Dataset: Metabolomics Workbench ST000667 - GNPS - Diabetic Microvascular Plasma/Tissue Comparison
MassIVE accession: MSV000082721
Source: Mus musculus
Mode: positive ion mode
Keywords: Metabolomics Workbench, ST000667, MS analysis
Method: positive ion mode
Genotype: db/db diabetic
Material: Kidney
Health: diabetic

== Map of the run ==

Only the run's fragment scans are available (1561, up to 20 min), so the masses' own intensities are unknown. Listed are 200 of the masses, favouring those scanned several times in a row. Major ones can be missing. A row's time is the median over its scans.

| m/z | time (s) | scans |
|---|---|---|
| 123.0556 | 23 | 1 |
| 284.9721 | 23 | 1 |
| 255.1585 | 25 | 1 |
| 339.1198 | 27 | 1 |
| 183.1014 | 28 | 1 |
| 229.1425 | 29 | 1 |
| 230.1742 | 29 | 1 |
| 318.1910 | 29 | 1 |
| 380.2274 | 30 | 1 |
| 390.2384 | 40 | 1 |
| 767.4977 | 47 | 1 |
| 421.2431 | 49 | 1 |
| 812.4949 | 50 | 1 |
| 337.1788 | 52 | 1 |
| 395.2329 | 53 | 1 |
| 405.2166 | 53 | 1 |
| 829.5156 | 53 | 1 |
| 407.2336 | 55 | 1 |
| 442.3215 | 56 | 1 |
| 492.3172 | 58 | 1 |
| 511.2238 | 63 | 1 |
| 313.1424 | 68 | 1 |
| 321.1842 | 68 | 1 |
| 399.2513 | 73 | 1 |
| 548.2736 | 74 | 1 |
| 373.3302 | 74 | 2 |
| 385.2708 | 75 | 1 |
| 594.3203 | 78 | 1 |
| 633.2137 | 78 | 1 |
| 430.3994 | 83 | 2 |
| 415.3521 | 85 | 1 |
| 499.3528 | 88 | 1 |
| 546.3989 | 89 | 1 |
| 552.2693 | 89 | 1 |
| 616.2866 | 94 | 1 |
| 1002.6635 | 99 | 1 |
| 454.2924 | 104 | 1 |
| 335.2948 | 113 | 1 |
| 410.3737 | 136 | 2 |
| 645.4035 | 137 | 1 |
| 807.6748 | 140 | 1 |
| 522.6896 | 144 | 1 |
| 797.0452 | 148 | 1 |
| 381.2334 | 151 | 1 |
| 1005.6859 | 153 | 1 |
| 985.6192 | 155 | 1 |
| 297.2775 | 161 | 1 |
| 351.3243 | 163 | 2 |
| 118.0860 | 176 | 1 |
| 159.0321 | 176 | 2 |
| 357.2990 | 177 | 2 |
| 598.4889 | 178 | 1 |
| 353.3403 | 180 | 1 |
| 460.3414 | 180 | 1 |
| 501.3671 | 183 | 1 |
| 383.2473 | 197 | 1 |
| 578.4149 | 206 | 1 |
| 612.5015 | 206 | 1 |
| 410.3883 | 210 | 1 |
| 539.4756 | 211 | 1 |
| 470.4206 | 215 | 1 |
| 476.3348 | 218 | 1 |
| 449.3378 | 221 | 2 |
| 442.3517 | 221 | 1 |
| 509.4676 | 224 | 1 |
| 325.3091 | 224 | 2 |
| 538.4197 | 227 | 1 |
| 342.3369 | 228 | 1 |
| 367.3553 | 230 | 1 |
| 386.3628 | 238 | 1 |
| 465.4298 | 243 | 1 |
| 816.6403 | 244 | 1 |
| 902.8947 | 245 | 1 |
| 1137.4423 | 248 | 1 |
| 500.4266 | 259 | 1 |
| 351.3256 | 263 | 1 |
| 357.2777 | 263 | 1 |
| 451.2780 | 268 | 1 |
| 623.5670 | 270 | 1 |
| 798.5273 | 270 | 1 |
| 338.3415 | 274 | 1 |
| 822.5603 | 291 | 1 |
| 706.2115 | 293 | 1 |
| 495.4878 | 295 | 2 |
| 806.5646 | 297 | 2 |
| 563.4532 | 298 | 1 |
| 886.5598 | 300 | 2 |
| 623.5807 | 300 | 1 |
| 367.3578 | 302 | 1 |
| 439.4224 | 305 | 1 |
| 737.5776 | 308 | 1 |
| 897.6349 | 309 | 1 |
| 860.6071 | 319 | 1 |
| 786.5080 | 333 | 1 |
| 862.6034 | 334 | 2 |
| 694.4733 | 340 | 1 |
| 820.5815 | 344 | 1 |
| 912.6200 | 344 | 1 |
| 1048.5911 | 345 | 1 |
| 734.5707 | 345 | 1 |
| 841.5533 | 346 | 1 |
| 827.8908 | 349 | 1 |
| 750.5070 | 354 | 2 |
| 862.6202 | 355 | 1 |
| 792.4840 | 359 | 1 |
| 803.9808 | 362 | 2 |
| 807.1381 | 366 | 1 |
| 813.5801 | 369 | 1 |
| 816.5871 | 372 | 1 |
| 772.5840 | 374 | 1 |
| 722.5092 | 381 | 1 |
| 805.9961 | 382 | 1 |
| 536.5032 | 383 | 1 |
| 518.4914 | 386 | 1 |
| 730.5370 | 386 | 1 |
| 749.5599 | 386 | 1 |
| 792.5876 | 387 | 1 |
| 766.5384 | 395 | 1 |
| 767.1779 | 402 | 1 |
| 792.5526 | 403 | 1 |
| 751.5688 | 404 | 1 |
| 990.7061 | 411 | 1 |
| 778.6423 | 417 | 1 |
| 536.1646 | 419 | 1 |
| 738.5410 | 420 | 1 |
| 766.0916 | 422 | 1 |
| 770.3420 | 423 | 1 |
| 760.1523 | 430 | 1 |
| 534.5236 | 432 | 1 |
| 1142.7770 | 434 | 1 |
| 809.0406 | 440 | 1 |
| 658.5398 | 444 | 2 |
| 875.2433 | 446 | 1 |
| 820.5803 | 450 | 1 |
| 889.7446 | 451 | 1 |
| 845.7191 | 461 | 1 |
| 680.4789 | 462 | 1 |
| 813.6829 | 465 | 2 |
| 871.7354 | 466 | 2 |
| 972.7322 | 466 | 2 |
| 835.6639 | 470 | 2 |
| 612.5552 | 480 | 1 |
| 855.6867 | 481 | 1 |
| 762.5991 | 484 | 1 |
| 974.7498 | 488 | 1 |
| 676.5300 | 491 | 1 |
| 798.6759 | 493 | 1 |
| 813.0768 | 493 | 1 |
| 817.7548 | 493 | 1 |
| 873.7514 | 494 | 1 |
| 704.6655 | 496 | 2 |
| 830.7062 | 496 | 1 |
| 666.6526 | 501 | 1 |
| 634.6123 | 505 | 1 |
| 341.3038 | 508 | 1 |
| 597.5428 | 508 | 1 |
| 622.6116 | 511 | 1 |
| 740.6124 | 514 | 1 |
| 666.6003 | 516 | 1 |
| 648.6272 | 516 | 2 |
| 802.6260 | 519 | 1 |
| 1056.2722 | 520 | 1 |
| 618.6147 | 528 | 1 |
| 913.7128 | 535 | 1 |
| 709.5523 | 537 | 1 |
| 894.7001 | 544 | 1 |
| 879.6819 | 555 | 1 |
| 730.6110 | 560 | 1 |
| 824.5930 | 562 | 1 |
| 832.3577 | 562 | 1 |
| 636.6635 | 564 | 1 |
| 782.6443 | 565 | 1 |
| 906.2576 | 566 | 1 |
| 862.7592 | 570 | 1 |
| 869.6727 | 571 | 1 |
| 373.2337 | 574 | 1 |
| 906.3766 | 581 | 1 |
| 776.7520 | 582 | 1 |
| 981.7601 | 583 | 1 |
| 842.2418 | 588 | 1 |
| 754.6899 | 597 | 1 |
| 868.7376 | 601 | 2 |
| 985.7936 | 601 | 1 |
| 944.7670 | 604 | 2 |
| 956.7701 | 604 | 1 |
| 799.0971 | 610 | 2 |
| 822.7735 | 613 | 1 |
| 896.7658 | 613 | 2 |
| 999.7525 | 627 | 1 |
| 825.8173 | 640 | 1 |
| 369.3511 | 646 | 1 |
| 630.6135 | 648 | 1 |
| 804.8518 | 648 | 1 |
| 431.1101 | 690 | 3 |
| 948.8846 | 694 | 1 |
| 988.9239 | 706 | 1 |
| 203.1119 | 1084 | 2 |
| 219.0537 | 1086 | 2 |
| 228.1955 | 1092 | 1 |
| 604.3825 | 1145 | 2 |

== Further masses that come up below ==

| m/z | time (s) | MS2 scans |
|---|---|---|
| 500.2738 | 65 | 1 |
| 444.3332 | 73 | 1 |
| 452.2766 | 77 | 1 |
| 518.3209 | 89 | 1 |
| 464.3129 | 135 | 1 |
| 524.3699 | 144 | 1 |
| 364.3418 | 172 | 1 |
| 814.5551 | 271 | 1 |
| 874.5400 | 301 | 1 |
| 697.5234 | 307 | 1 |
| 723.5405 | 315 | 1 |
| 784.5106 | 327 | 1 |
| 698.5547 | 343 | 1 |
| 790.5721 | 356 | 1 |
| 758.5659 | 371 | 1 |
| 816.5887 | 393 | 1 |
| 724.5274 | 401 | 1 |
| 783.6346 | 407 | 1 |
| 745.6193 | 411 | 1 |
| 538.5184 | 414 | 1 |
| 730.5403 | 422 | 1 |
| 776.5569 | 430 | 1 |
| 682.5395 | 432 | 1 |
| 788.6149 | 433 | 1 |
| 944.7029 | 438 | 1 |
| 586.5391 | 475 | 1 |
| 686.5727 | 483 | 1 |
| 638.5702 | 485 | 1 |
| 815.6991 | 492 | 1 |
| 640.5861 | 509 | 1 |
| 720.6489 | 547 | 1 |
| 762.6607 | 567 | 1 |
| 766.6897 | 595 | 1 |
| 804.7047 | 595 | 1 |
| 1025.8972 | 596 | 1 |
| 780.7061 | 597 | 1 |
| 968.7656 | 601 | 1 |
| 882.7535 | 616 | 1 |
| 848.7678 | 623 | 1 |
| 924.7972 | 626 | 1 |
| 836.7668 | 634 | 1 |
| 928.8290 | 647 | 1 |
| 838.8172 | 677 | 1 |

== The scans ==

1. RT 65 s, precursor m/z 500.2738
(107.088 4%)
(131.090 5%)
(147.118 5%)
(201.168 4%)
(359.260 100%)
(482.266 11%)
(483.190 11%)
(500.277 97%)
Fragments are those of a lysophosphatidylethanolamine. Mass fits LPE 20:5, C25H42NO7P, as [M+H]+.
Peaks: m/z 500.277 precursor | m/z 482.266 C25H41NO6P+ | m/z 359.260 C23H35O3+ | m/z 147.118 C11H15+

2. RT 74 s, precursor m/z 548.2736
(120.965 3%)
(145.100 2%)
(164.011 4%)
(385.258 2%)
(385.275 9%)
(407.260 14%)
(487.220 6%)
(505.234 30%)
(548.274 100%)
A weak lead: LPE 22:6, C27H44NO7P, [M+Na]+.
Peaks: m/z 548.274 precursor | m/z 505.234 C25H39NaO7P+ | m/z 487.220 C25H37NaO6P+ | m/z 407.260 C23H38NO3P+•

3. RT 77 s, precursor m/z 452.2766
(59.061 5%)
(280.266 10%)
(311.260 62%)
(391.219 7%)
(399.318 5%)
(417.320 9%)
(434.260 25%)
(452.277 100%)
Lipid: LPE 16:1 (C21H42NO7P, [M+H]+).
Peaks: m/z 452.277 precursor | m/z 311.260 C19H35O3+ | m/z 280.266 C18H34NO+

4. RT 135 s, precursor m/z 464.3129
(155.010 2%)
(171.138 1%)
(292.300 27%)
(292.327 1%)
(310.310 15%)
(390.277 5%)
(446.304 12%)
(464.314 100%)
Lipid LPE O-18:2 (C23H46NO6P, [M+H]+); chains and positions are not fixed.
Peaks: m/z 464.314 precursor | m/z 446.304 C23H45NO5P+ | m/z 390.277 C20H41NO4P+ | m/z 310.310 C20H40NO+ | m/z 292.300 C20H38N+ | m/z 171.138 C10H19O2+ | m/z 155.010 C3H8O5P+

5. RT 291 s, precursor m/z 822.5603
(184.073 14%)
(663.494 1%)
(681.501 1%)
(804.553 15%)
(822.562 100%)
Probably PC 38:6;O, C46H80NO9P, as [M+H]+.
Peaks: m/z 822.562 precursor | m/z 804.553 C46H79NO8P+ | m/z 681.501 C43H70O4P+ | m/z 184.073 C5H15NO4P+

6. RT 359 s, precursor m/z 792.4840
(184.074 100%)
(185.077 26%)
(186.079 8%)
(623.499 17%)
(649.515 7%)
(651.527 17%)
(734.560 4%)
Probably PS 37:7, C43H70NO10P, as [M+H]+.
Peaks: m/z 651.527 C42H69NO4+• | m/z 184.074 C5H15NO4P+

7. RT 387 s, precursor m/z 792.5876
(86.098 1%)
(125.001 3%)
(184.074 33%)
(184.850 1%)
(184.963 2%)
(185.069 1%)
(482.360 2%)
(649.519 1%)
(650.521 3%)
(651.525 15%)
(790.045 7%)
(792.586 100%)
ether phosphatidylcholine; PC O-38:6; C46H82NO7P; [M+H]+.
Peaks: m/z 792.586 precursor | m/z 482.360 C24H53NO6P+ | m/z 184.074 C5H15NO4P+ | m/z 125.001 C2H6O4P+

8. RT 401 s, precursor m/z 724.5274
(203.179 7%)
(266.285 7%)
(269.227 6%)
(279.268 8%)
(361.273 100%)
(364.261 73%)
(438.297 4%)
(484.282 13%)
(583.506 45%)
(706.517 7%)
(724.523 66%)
A weak lead: PE O-36:5, C41H74NO7P, [M+H]+.
Peaks: m/z 724.523 precursor | m/z 706.517 C41H73NO6P+ | m/z 583.506 C39H67O3+ | m/z 484.282 C25H43NO6P+ | m/z 438.297 C21H45NO6P+ | m/z 364.261 C18H39NO4P+ | m/z 361.273 C23H37O3+ | m/z 279.268 C19H35O+ | m/z 269.227 C20H29+ | m/z 266.285 C18H36N+ | m/z 203.179 C15H23+

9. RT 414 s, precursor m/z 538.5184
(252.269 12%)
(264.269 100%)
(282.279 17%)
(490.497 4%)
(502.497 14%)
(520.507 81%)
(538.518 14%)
The fragments point to ceramide: Cer 18:1;O2/16:0, C34H67NO3, [M+H]+.
Peaks: m/z 538.518 precursor | m/z 520.507 C34H66NO2+ | m/z 502.497 C34H64NO+ | m/z 490.497 C33H64NO+ | m/z 282.279 C18H36NO+ | m/z 264.269 C18H34N+ | m/z 252.269 C17H34N+

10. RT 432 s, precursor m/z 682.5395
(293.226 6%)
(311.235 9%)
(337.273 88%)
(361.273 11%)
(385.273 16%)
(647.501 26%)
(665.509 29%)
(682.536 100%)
Lipid: DG 40:8 (C43H68O5, [M+NH4]+). Sum composition; the individual chains are not resolved.
Peaks: m/z 682.536 precursor | m/z 647.501 C43H67O4+ | m/z 385.273 C25H37O3+ | m/z 361.273 C23H37O3+ | m/z 337.273 C21H37O3+ | m/z 311.235 C22H31O+ | m/z 293.226 C22H29+

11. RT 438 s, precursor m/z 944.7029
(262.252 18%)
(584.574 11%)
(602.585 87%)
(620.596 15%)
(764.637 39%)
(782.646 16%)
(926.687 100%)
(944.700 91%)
A weak lead: Hex2Cer 40:2;O2, C52H97NO13, [M+H]+.
Peaks: m/z 944.700 precursor | m/z 926.687 C52H96NO12+ | m/z 782.646 C46H88NO8+ | m/z 764.637 C46H86NO7+ | m/z 620.596 C40H78NO3+ | m/z 602.585 C40H76NO2+ | m/z 262.252 C18H32N+

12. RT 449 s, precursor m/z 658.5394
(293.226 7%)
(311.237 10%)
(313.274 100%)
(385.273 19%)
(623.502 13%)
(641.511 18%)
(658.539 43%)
Fragments are those of a diacylglycerol. Mass fits DG 16:0_22:6, C41H68O5, as [M+NH4]+.
Peaks: m/z 658.539 precursor | m/z 641.511 C41H69O5+ | m/z 623.502 C41H67O4+ | m/z 385.273 C25H37O3+ | m/z 313.274 C19H37O3+ | m/z 311.237 C22H31O+ | m/z 293.226 C22H29+

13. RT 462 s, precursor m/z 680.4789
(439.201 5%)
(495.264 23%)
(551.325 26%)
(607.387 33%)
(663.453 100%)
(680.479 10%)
[M+NH4]+ of C42H63O4P; probably Tris(2,4-di-tert-butylphenyl)phosphate, CC(C)(C)c1ccc(OP(=O)(Oc2ccc(C(C)(C)C)cc2C(C)(C)C)Oc2ccc(C(C)(C)C)cc2C(C)(C)C)c(C(C)(C)C)c1 or a near isomer.
Structure candidates for C42H63O4P [M+NH4]+, most likely first: Tris(2,4-di-tert-butylphenyl)phosphate, CC(C)(C)c1ccc(OP(=O)(Oc2ccc(C(C)(C)C)cc2C(C)(C)C)Oc2ccc(C(C)(C)C)cc2C(C)(C)C)c(C(C)(C)C)c1 (0.36) | tris(3,5-ditert-butylphenyl) phosphate, CC(C)(C)c1cc(OP(=O)(Oc2cc(C(C)(C)C)cc(C(C)(C)C)c2)Oc2cc(C(C)(C)C)cc(C(C)(C)C)c2)cc(C(C)(C)C)c1 (0.04) | none of these (0.60)
Peaks: m/z 680.479 precursor | m/z 663.453 C42H64O4P+ | m/z 551.325 C34H48O4P+ | m/z 495.264 C30H40O4P+ | m/z 439.201 C26H32O4P+

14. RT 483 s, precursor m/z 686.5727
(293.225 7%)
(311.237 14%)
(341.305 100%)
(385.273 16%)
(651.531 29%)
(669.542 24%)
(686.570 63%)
Fragments are those of a diacylglycerol. Mass fits DG 18:0_22:6, C43H72O5, as [M+NH4]+. Chain lengths come from the fragments; sn-positions and double-bond positions are open.
Peaks: m/z 686.570 precursor | m/z 669.542 C43H73O5+ | m/z 651.531 C43H71O4+ | m/z 385.273 C25H37O3+ | m/z 341.305 C21H41O3+ | m/z 311.237 C22H31O+ | m/z 293.225 C22H29+

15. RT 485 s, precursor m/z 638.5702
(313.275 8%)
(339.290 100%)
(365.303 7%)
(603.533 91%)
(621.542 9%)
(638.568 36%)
diacylglycerol; DG 18:1_18:1; C39H72O5; [M+NH4]+. Chain lengths come from the fragments; sn-positions and double-bond positions are open.
Peaks: m/z 638.568 precursor | m/z 621.542 C39H73O5+ | m/z 603.533 C39H71O4+ | m/z 365.303 C23H41O3+ | m/z 339.290 C21H39O3+ | m/z 313.275 C19H37O3+

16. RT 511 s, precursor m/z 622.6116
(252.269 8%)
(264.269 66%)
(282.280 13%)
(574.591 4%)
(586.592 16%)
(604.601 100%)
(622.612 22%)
ceramide; Cer 18:1;O2/22:0; C40H79NO3; [M+H]+.
Peaks: m/z 622.612 precursor | m/z 604.601 C40H78NO2+ | m/z 586.592 C40H76NO+ | m/z 574.591 C39H76NO+ | m/z 282.280 C18H36NO+ | m/z 264.269 C18H34N+ | m/z 252.269 C17H34N+

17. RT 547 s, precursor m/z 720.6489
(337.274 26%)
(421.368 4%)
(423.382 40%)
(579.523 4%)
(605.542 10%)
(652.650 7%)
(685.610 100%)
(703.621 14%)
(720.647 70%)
DG 18:2_24:1, C45H82O5, [M+NH4]+; diacylglycerol by its class-specific fragments.
Peaks: m/z 720.647 precursor | m/z 703.621 C45H83O5+ | m/z 685.610 C45H81O4+ | m/z 605.542 C38H71NO4+• | m/z 423.382 C27H51O3+ | m/z 421.368 C27H49O3+ | m/z 337.274 C21H37O3+

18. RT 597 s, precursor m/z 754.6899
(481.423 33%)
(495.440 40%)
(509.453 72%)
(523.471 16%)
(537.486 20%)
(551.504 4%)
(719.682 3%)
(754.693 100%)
Level 3: TG 43:0 | C46H88O6 | [M+NH4]+.
Peaks: m/z 754.693 precursor | m/z 551.504 C35H67O4+ | m/z 537.486 C34H65O4+ | m/z 523.471 C33H63O4+ | m/z 495.440 C31H59O4+ | m/z 481.423 C30H57O4+

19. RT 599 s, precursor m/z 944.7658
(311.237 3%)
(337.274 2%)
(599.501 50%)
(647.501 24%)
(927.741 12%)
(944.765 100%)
Level 3: TG 58:10 | C61H98O6 | [M+NH4]+.
Peaks: m/z 944.765 precursor | m/z 927.741 C61H99O6+ | m/z 647.501 C43H67O4+ | m/z 599.501 C39H67O4+ | m/z 337.274 C21H37O3+ | m/z 311.237 C22H31O+

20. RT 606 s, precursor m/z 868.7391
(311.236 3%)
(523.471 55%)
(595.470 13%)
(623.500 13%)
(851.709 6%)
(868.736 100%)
[M+NH4]+ of TG 52:6, C55H94O6 (rule-based lipid annotation).
Peaks: m/z 868.736 precursor | m/z 851.709 C55H95O6+ | m/z 623.500 C41H67O4+ | m/z 595.470 C39H63O4+ | m/z 523.471 C33H63O4+ | m/z 311.236 C22H31O+

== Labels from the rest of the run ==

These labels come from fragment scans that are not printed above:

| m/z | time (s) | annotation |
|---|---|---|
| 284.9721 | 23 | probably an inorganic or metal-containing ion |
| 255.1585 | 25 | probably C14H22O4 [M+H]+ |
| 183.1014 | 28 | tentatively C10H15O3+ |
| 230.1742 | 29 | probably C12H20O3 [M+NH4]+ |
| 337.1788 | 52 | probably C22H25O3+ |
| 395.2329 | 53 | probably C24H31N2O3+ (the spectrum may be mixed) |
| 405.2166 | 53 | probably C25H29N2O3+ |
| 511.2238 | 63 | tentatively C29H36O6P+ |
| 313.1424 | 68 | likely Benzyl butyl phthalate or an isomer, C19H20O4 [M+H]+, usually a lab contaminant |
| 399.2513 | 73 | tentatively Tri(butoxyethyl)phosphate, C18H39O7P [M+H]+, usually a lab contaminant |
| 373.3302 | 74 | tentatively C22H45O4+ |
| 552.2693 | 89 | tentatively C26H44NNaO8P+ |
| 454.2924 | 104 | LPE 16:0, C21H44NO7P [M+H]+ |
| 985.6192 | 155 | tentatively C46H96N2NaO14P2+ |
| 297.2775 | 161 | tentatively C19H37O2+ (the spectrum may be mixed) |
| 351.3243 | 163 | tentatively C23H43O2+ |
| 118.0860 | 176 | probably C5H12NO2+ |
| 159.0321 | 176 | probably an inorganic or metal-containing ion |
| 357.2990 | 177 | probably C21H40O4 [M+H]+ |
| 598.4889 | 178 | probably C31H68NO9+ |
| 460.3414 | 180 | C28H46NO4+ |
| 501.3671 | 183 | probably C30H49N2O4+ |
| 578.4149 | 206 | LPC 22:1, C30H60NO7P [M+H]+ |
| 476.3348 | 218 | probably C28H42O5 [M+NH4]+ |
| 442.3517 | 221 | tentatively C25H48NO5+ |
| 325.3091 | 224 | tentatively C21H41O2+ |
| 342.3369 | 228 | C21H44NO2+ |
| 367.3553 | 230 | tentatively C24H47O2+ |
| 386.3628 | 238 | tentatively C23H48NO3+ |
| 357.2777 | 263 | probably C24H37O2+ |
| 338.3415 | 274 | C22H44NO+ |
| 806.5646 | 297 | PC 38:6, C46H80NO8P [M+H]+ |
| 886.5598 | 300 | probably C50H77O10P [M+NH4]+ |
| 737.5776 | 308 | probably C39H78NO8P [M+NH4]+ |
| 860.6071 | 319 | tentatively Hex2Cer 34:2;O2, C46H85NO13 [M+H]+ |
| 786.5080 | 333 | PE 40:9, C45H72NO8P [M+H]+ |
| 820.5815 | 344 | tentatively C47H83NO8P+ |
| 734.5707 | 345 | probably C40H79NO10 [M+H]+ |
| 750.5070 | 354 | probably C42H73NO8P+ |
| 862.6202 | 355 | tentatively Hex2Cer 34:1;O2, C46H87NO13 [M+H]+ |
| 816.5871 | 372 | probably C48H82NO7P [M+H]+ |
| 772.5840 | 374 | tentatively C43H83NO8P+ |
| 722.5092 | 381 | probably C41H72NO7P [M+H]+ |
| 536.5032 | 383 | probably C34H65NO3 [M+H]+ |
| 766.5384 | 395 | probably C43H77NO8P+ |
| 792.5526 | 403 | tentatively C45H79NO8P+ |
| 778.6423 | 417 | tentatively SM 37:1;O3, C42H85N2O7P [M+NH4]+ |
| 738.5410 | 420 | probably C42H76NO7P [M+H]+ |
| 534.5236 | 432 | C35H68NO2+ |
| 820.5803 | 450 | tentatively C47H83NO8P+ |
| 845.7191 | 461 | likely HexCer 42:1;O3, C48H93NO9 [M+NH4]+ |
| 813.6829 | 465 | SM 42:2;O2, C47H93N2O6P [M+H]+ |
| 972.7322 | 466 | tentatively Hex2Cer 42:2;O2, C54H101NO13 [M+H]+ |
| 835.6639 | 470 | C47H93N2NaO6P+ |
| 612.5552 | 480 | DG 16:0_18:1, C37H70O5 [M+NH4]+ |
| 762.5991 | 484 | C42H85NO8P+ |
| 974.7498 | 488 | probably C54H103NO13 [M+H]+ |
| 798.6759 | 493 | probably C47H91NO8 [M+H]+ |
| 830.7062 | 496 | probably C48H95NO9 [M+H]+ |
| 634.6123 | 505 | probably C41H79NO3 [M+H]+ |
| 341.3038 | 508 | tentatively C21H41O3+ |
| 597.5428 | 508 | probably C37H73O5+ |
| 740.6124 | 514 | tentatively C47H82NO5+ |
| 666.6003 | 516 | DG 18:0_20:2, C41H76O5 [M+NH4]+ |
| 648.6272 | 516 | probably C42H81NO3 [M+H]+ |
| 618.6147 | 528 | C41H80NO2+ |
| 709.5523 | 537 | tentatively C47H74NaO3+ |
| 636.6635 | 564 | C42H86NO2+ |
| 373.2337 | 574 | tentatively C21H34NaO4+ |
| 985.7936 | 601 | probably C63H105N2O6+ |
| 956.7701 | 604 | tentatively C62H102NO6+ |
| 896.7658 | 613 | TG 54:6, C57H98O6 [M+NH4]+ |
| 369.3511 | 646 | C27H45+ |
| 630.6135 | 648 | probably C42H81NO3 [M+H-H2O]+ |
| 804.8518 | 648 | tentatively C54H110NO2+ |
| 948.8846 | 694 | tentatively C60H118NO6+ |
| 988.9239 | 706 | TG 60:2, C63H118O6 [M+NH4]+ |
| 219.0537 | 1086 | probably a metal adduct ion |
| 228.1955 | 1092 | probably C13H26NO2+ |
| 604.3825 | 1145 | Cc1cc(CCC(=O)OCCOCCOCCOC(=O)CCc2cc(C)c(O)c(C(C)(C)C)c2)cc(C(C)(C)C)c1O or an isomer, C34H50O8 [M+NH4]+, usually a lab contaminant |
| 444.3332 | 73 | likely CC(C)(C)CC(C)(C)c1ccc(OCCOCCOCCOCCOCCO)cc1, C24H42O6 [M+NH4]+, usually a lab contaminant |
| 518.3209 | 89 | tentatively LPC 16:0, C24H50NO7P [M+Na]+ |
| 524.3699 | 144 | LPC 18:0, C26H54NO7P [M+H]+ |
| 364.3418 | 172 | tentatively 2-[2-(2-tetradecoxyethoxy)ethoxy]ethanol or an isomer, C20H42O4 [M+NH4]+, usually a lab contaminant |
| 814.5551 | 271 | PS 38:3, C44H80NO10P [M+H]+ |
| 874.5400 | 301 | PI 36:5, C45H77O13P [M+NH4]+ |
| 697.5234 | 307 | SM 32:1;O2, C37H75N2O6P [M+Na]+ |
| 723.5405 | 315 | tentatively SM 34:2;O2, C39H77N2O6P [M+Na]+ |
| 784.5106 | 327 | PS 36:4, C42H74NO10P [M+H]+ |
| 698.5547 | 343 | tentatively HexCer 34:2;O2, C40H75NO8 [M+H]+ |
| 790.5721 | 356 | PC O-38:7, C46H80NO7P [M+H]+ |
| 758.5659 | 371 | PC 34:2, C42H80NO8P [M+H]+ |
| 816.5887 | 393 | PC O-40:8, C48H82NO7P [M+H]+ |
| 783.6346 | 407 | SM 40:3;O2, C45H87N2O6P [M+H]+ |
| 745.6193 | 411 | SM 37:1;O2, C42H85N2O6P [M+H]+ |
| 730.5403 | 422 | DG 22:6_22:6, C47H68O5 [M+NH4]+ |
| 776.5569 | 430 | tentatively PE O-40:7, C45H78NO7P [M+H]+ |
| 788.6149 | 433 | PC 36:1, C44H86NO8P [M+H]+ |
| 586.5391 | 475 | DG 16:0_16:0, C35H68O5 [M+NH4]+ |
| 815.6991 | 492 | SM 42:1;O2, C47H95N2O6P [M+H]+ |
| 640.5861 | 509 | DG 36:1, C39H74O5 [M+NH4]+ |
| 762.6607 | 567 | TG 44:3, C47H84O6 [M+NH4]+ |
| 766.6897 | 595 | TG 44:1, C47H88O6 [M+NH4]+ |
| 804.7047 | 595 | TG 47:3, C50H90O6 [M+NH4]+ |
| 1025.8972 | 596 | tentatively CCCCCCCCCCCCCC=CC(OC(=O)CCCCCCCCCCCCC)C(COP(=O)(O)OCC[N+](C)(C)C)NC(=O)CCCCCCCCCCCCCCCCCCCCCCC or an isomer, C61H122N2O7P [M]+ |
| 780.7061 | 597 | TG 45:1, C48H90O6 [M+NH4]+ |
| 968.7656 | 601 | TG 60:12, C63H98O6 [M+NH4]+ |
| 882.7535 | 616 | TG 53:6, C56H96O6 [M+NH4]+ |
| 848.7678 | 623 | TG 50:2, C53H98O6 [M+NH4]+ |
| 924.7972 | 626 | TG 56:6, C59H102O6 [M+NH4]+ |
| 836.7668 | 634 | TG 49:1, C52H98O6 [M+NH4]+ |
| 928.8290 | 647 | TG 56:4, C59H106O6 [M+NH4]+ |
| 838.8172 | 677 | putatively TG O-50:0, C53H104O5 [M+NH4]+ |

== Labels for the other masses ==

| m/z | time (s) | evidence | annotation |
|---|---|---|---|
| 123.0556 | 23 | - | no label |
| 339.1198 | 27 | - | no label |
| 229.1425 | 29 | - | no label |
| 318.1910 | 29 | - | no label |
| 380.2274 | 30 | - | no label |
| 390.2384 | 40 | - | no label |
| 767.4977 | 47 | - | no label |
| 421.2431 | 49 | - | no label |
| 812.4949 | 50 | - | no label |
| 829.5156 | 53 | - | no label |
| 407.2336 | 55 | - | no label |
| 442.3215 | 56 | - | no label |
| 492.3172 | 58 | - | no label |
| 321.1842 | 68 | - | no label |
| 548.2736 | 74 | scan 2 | tentatively LPE 22:6, C27H44NO7P [M+Na]+ |
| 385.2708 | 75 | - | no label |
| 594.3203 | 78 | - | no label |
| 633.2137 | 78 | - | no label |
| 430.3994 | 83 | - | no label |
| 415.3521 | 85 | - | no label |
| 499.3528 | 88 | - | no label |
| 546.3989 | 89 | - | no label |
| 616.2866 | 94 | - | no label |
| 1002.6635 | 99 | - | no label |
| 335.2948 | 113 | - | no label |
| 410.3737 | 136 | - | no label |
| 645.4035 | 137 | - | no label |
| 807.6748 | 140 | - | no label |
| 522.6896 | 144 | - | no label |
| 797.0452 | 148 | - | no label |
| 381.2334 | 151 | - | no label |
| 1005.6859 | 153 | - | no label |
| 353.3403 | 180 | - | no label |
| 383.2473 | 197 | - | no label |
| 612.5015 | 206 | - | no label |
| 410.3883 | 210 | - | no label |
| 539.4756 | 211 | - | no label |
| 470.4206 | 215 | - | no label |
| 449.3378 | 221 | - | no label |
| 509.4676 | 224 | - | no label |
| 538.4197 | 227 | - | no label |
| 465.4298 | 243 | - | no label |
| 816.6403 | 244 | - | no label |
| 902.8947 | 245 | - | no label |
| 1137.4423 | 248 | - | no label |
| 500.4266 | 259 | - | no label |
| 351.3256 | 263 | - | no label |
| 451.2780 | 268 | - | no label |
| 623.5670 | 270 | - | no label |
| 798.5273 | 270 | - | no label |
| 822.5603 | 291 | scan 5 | likely PC 38:6;O, C46H80NO9P [M+H]+ |
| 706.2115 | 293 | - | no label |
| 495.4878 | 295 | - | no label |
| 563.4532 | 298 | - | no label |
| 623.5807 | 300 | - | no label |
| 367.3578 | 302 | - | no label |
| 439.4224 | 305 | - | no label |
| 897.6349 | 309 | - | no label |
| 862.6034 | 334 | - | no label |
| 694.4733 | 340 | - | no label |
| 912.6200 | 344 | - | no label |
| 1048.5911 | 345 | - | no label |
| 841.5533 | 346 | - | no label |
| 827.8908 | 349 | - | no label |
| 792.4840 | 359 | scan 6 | likely PS 37:7, C43H70NO10P [M+H]+ |
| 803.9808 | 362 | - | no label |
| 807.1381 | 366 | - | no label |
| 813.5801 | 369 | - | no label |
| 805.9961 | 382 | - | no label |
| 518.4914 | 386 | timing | probably [M+H-H2O]+ of the molecule that gives 536.5032 (C34H65NO3) |
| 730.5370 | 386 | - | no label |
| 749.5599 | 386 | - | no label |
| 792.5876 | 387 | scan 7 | PC O-38:6, C46H82NO7P [M+H]+ |
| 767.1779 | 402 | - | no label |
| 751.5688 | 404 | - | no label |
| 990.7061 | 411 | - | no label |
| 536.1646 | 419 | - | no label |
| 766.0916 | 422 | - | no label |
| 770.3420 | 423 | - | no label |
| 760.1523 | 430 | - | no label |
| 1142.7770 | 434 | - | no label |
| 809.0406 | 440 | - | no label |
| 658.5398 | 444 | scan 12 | DG 16:0_22:6, C41H68O5 [M+NH4]+ |
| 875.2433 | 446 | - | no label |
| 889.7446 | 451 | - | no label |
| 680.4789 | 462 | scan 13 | likely Tris(2,4-di-tert-butylphenyl)phosphate or an isomer, C42H63O4P [M+NH4]+, usually a lab contaminant |
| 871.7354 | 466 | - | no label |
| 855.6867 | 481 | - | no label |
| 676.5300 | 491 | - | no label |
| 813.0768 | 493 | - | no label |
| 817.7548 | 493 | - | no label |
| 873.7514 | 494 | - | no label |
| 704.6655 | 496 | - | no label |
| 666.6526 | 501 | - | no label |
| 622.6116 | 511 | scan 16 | Cer 18:1;O2/22:0, C40H79NO3 [M+H]+ |
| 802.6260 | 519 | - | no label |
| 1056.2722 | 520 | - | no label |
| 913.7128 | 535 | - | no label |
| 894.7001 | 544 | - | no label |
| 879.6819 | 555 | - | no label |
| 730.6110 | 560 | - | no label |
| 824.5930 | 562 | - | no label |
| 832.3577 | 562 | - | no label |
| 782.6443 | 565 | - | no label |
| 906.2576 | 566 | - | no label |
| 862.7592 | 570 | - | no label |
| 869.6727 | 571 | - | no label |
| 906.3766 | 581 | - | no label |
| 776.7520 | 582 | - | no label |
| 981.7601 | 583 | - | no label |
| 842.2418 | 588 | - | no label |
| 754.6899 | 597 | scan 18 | TG 43:0, C46H88O6 [M+NH4]+ |
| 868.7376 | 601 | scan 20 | TG 52:6, C55H94O6 [M+NH4]+ |
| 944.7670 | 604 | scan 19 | TG 58:10, C61H98O6 [M+NH4]+ |
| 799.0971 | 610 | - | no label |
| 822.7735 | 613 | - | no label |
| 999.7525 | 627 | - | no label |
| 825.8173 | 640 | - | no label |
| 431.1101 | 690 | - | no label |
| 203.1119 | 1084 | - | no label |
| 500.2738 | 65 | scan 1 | LPE 20:5, C25H42NO7P [M+H]+ |
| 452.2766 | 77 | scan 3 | LPE 16:1, C21H42NO7P [M+H]+ |
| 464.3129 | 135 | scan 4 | LPE O-18:2, C23H46NO6P [M+H]+ |
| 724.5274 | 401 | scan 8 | tentatively PE O-36:5, C41H74NO7P [M+H]+ |
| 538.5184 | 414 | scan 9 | Cer 18:1;O2/16:0, C34H67NO3 [M+H]+ |
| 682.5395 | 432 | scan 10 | DG 40:8, C43H68O5 [M+NH4]+ |
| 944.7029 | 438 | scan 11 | tentatively Hex2Cer 40:2;O2, C52H97NO13 [M+H]+ |
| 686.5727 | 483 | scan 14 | DG 18:0_22:6, C43H72O5 [M+NH4]+ |
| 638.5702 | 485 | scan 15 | DG 18:1_18:1, C39H72O5 [M+NH4]+ |
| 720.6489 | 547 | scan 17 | DG 18:2_24:1, C45H82O5 [M+NH4]+ |

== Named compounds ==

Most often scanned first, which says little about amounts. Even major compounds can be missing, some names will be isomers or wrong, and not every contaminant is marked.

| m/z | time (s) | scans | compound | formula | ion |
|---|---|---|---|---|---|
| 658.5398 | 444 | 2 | DG 16:0_22:6 | C41H68O5 | [M+NH4]+ |
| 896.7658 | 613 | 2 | TG 54:6 | C57H98O6 | [M+NH4]+ |
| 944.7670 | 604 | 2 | TG 58:10 | C61H98O6 | [M+NH4]+ |
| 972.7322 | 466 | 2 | tentatively Hex2Cer 42:2;O2 | C54H101NO13 | [M+H]+ |
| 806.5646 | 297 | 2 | PC 38:6 | C46H80NO8P | [M+H]+ |
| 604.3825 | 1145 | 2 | Cc1cc(CCC(=O)OCCOCCOCCOC(=O)CCc2cc(C)c(O)c(C(C)(C)C)c2)cc(C(C)(C)C)c1O or an isomer, usually a lab contaminant | C34H50O8 | [M+NH4]+ |
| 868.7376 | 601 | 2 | TG 52:6 | C55H94O6 | [M+NH4]+ |
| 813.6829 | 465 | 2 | SM 42:2;O2 | C47H93N2O6P | [M+H]+ |
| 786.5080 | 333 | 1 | PE 40:9 | C45H72NO8P | [M+H]+ |
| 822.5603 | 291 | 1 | likely PC 38:6;O | C46H80NO9P | [M+H]+ |
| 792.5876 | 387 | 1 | PC O-38:6 | C46H82NO7P | [M+H]+ |
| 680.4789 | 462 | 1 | likely Tris(2,4-di-tert-butylphenyl)phosphate or an isomer, usually a lab contaminant | C42H63O4P | [M+NH4]+ |
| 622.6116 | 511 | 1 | Cer 18:1;O2/22:0 | C40H79NO3 | [M+H]+ |
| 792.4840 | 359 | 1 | likely PS 37:7 | C43H70NO10P | [M+H]+ |
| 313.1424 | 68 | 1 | likely Benzyl butyl phthalate or an isomer, usually a lab contaminant | C19H20O4 | [M+H]+ |
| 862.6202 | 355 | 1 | tentatively Hex2Cer 34:1;O2 | C46H87NO13 | [M+H]+ |
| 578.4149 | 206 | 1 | LPC 22:1 | C30H60NO7P | [M+H]+ |
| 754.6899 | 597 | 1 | TG 43:0 | C46H88O6 | [M+NH4]+ |
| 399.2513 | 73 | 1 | tentatively Tri(butoxyethyl)phosphate, usually a lab contaminant | C18H39O7P | [M+H]+ |
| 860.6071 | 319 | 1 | tentatively Hex2Cer 34:2;O2 | C46H85NO13 | [M+H]+ |
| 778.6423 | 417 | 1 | tentatively SM 37:1;O3 | C42H85N2O7P | [M+NH4]+ |
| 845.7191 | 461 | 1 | likely HexCer 42:1;O3 | C48H93NO9 | [M+NH4]+ |
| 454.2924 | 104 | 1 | LPE 16:0 | C21H44NO7P | [M+H]+ |
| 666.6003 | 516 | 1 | DG 18:0_20:2 | C41H76O5 | [M+NH4]+ |
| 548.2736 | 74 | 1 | tentatively LPE 22:6 | C27H44NO7P | [M+Na]+ |
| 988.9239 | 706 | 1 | TG 60:2 | C63H118O6 | [M+NH4]+ |
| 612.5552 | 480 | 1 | DG 16:0_18:1 | C37H70O5 | [M+NH4]+ |
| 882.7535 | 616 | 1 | TG 53:6 | C56H96O6 | [M+NH4]+ |
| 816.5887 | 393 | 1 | PC O-40:8 | C48H82NO7P | [M+H]+ |
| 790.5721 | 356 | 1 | PC O-38:7 | C46H80NO7P | [M+H]+ |
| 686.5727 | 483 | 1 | DG 18:0_22:6 | C43H72O5 | [M+NH4]+ |
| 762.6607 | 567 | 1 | TG 44:3 | C47H84O6 | [M+NH4]+ |
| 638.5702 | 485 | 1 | DG 18:1_18:1 | C39H72O5 | [M+NH4]+ |
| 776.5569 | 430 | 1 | tentatively PE O-40:7 | C45H78NO7P | [M+H]+ |
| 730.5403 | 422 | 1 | DG 22:6_22:6 | C47H68O5 | [M+NH4]+ |
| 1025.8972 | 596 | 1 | tentatively CCCCCCCCCCCCCC=CC(OC(=O)CCCCCCCCCCCCC)C(COP(=O)(O)OCC[N+](C)(C)C)NC(=O)CCCCCCCCCCCCCCCCCCCCCCC or an isomer | C61H122N2O7P | [M]+ |
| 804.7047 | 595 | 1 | TG 47:3 | C50H90O6 | [M+NH4]+ |
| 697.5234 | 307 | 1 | SM 32:1;O2 | C37H75N2O6P | [M+Na]+ |
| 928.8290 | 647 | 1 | TG 56:4 | C59H106O6 | [M+NH4]+ |
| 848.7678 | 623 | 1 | TG 50:2 | C53H98O6 | [M+NH4]+ |
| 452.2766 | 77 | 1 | LPE 16:1 | C21H42NO7P | [M+H]+ |
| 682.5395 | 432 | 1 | DG 40:8 | C43H68O5 | [M+NH4]+ |
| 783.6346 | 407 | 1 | SM 40:3;O2 | C45H87N2O6P | [M+H]+ |
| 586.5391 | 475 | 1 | DG 16:0_16:0 | C35H68O5 | [M+NH4]+ |
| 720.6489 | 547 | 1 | DG 18:2_24:1 | C45H82O5 | [M+NH4]+ |
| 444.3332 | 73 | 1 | likely CC(C)(C)CC(C)(C)c1ccc(OCCOCCOCCOCCOCCO)cc1, usually a lab contaminant | C24H42O6 | [M+NH4]+ |
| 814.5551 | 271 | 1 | PS 38:3 | C44H80NO10P | [M+H]+ |
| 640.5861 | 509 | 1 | DG 36:1 | C39H74O5 | [M+NH4]+ |
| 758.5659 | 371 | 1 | PC 34:2 | C42H80NO8P | [M+H]+ |
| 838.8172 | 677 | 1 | putatively TG O-50:0 | C53H104O5 | [M+NH4]+ |
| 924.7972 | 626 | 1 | TG 56:6 | C59H102O6 | [M+NH4]+ |
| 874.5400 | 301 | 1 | PI 36:5 | C45H77O13P | [M+NH4]+ |
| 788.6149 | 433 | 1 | PC 36:1 | C44H86NO8P | [M+H]+ |
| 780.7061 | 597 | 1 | TG 45:1 | C48H90O6 | [M+NH4]+ |
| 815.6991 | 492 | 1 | SM 42:1;O2 | C47H95N2O6P | [M+H]+ |
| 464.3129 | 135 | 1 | LPE O-18:2 | C23H46NO6P | [M+H]+ |
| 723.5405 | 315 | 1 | tentatively SM 34:2;O2 | C39H77N2O6P | [M+Na]+ |
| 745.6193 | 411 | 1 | SM 37:1;O2 | C42H85N2O6P | [M+H]+ |
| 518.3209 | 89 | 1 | tentatively LPC 16:0 | C24H50NO7P | [M+Na]+ |
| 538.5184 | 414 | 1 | Cer 18:1;O2/16:0 | C34H67NO3 | [M+H]+ |
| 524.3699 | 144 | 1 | LPC 18:0 | C26H54NO7P | [M+H]+ |
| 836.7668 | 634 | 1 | TG 49:1 | C52H98O6 | [M+NH4]+ |
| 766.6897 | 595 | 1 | TG 44:1 | C47H88O6 | [M+NH4]+ |
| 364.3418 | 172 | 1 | tentatively 2-[2-(2-tetradecoxyethoxy)ethoxy]ethanol or an isomer, usually a lab contaminant | C20H42O4 | [M+NH4]+ |
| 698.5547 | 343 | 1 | tentatively HexCer 34:2;O2 | C40H75NO8 | [M+H]+ |
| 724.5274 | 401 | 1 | tentatively PE O-36:5 | C41H74NO7P | [M+H]+ |
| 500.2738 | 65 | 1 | LPE 20:5 | C25H42NO7P | [M+H]+ |
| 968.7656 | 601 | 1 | TG 60:12 | C63H98O6 | [M+NH4]+ |
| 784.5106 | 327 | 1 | PS 36:4 | C42H74NO10P | [M+H]+ |
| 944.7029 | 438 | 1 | tentatively Hex2Cer 40:2;O2 | C52H97NO13 | [M+H]+ |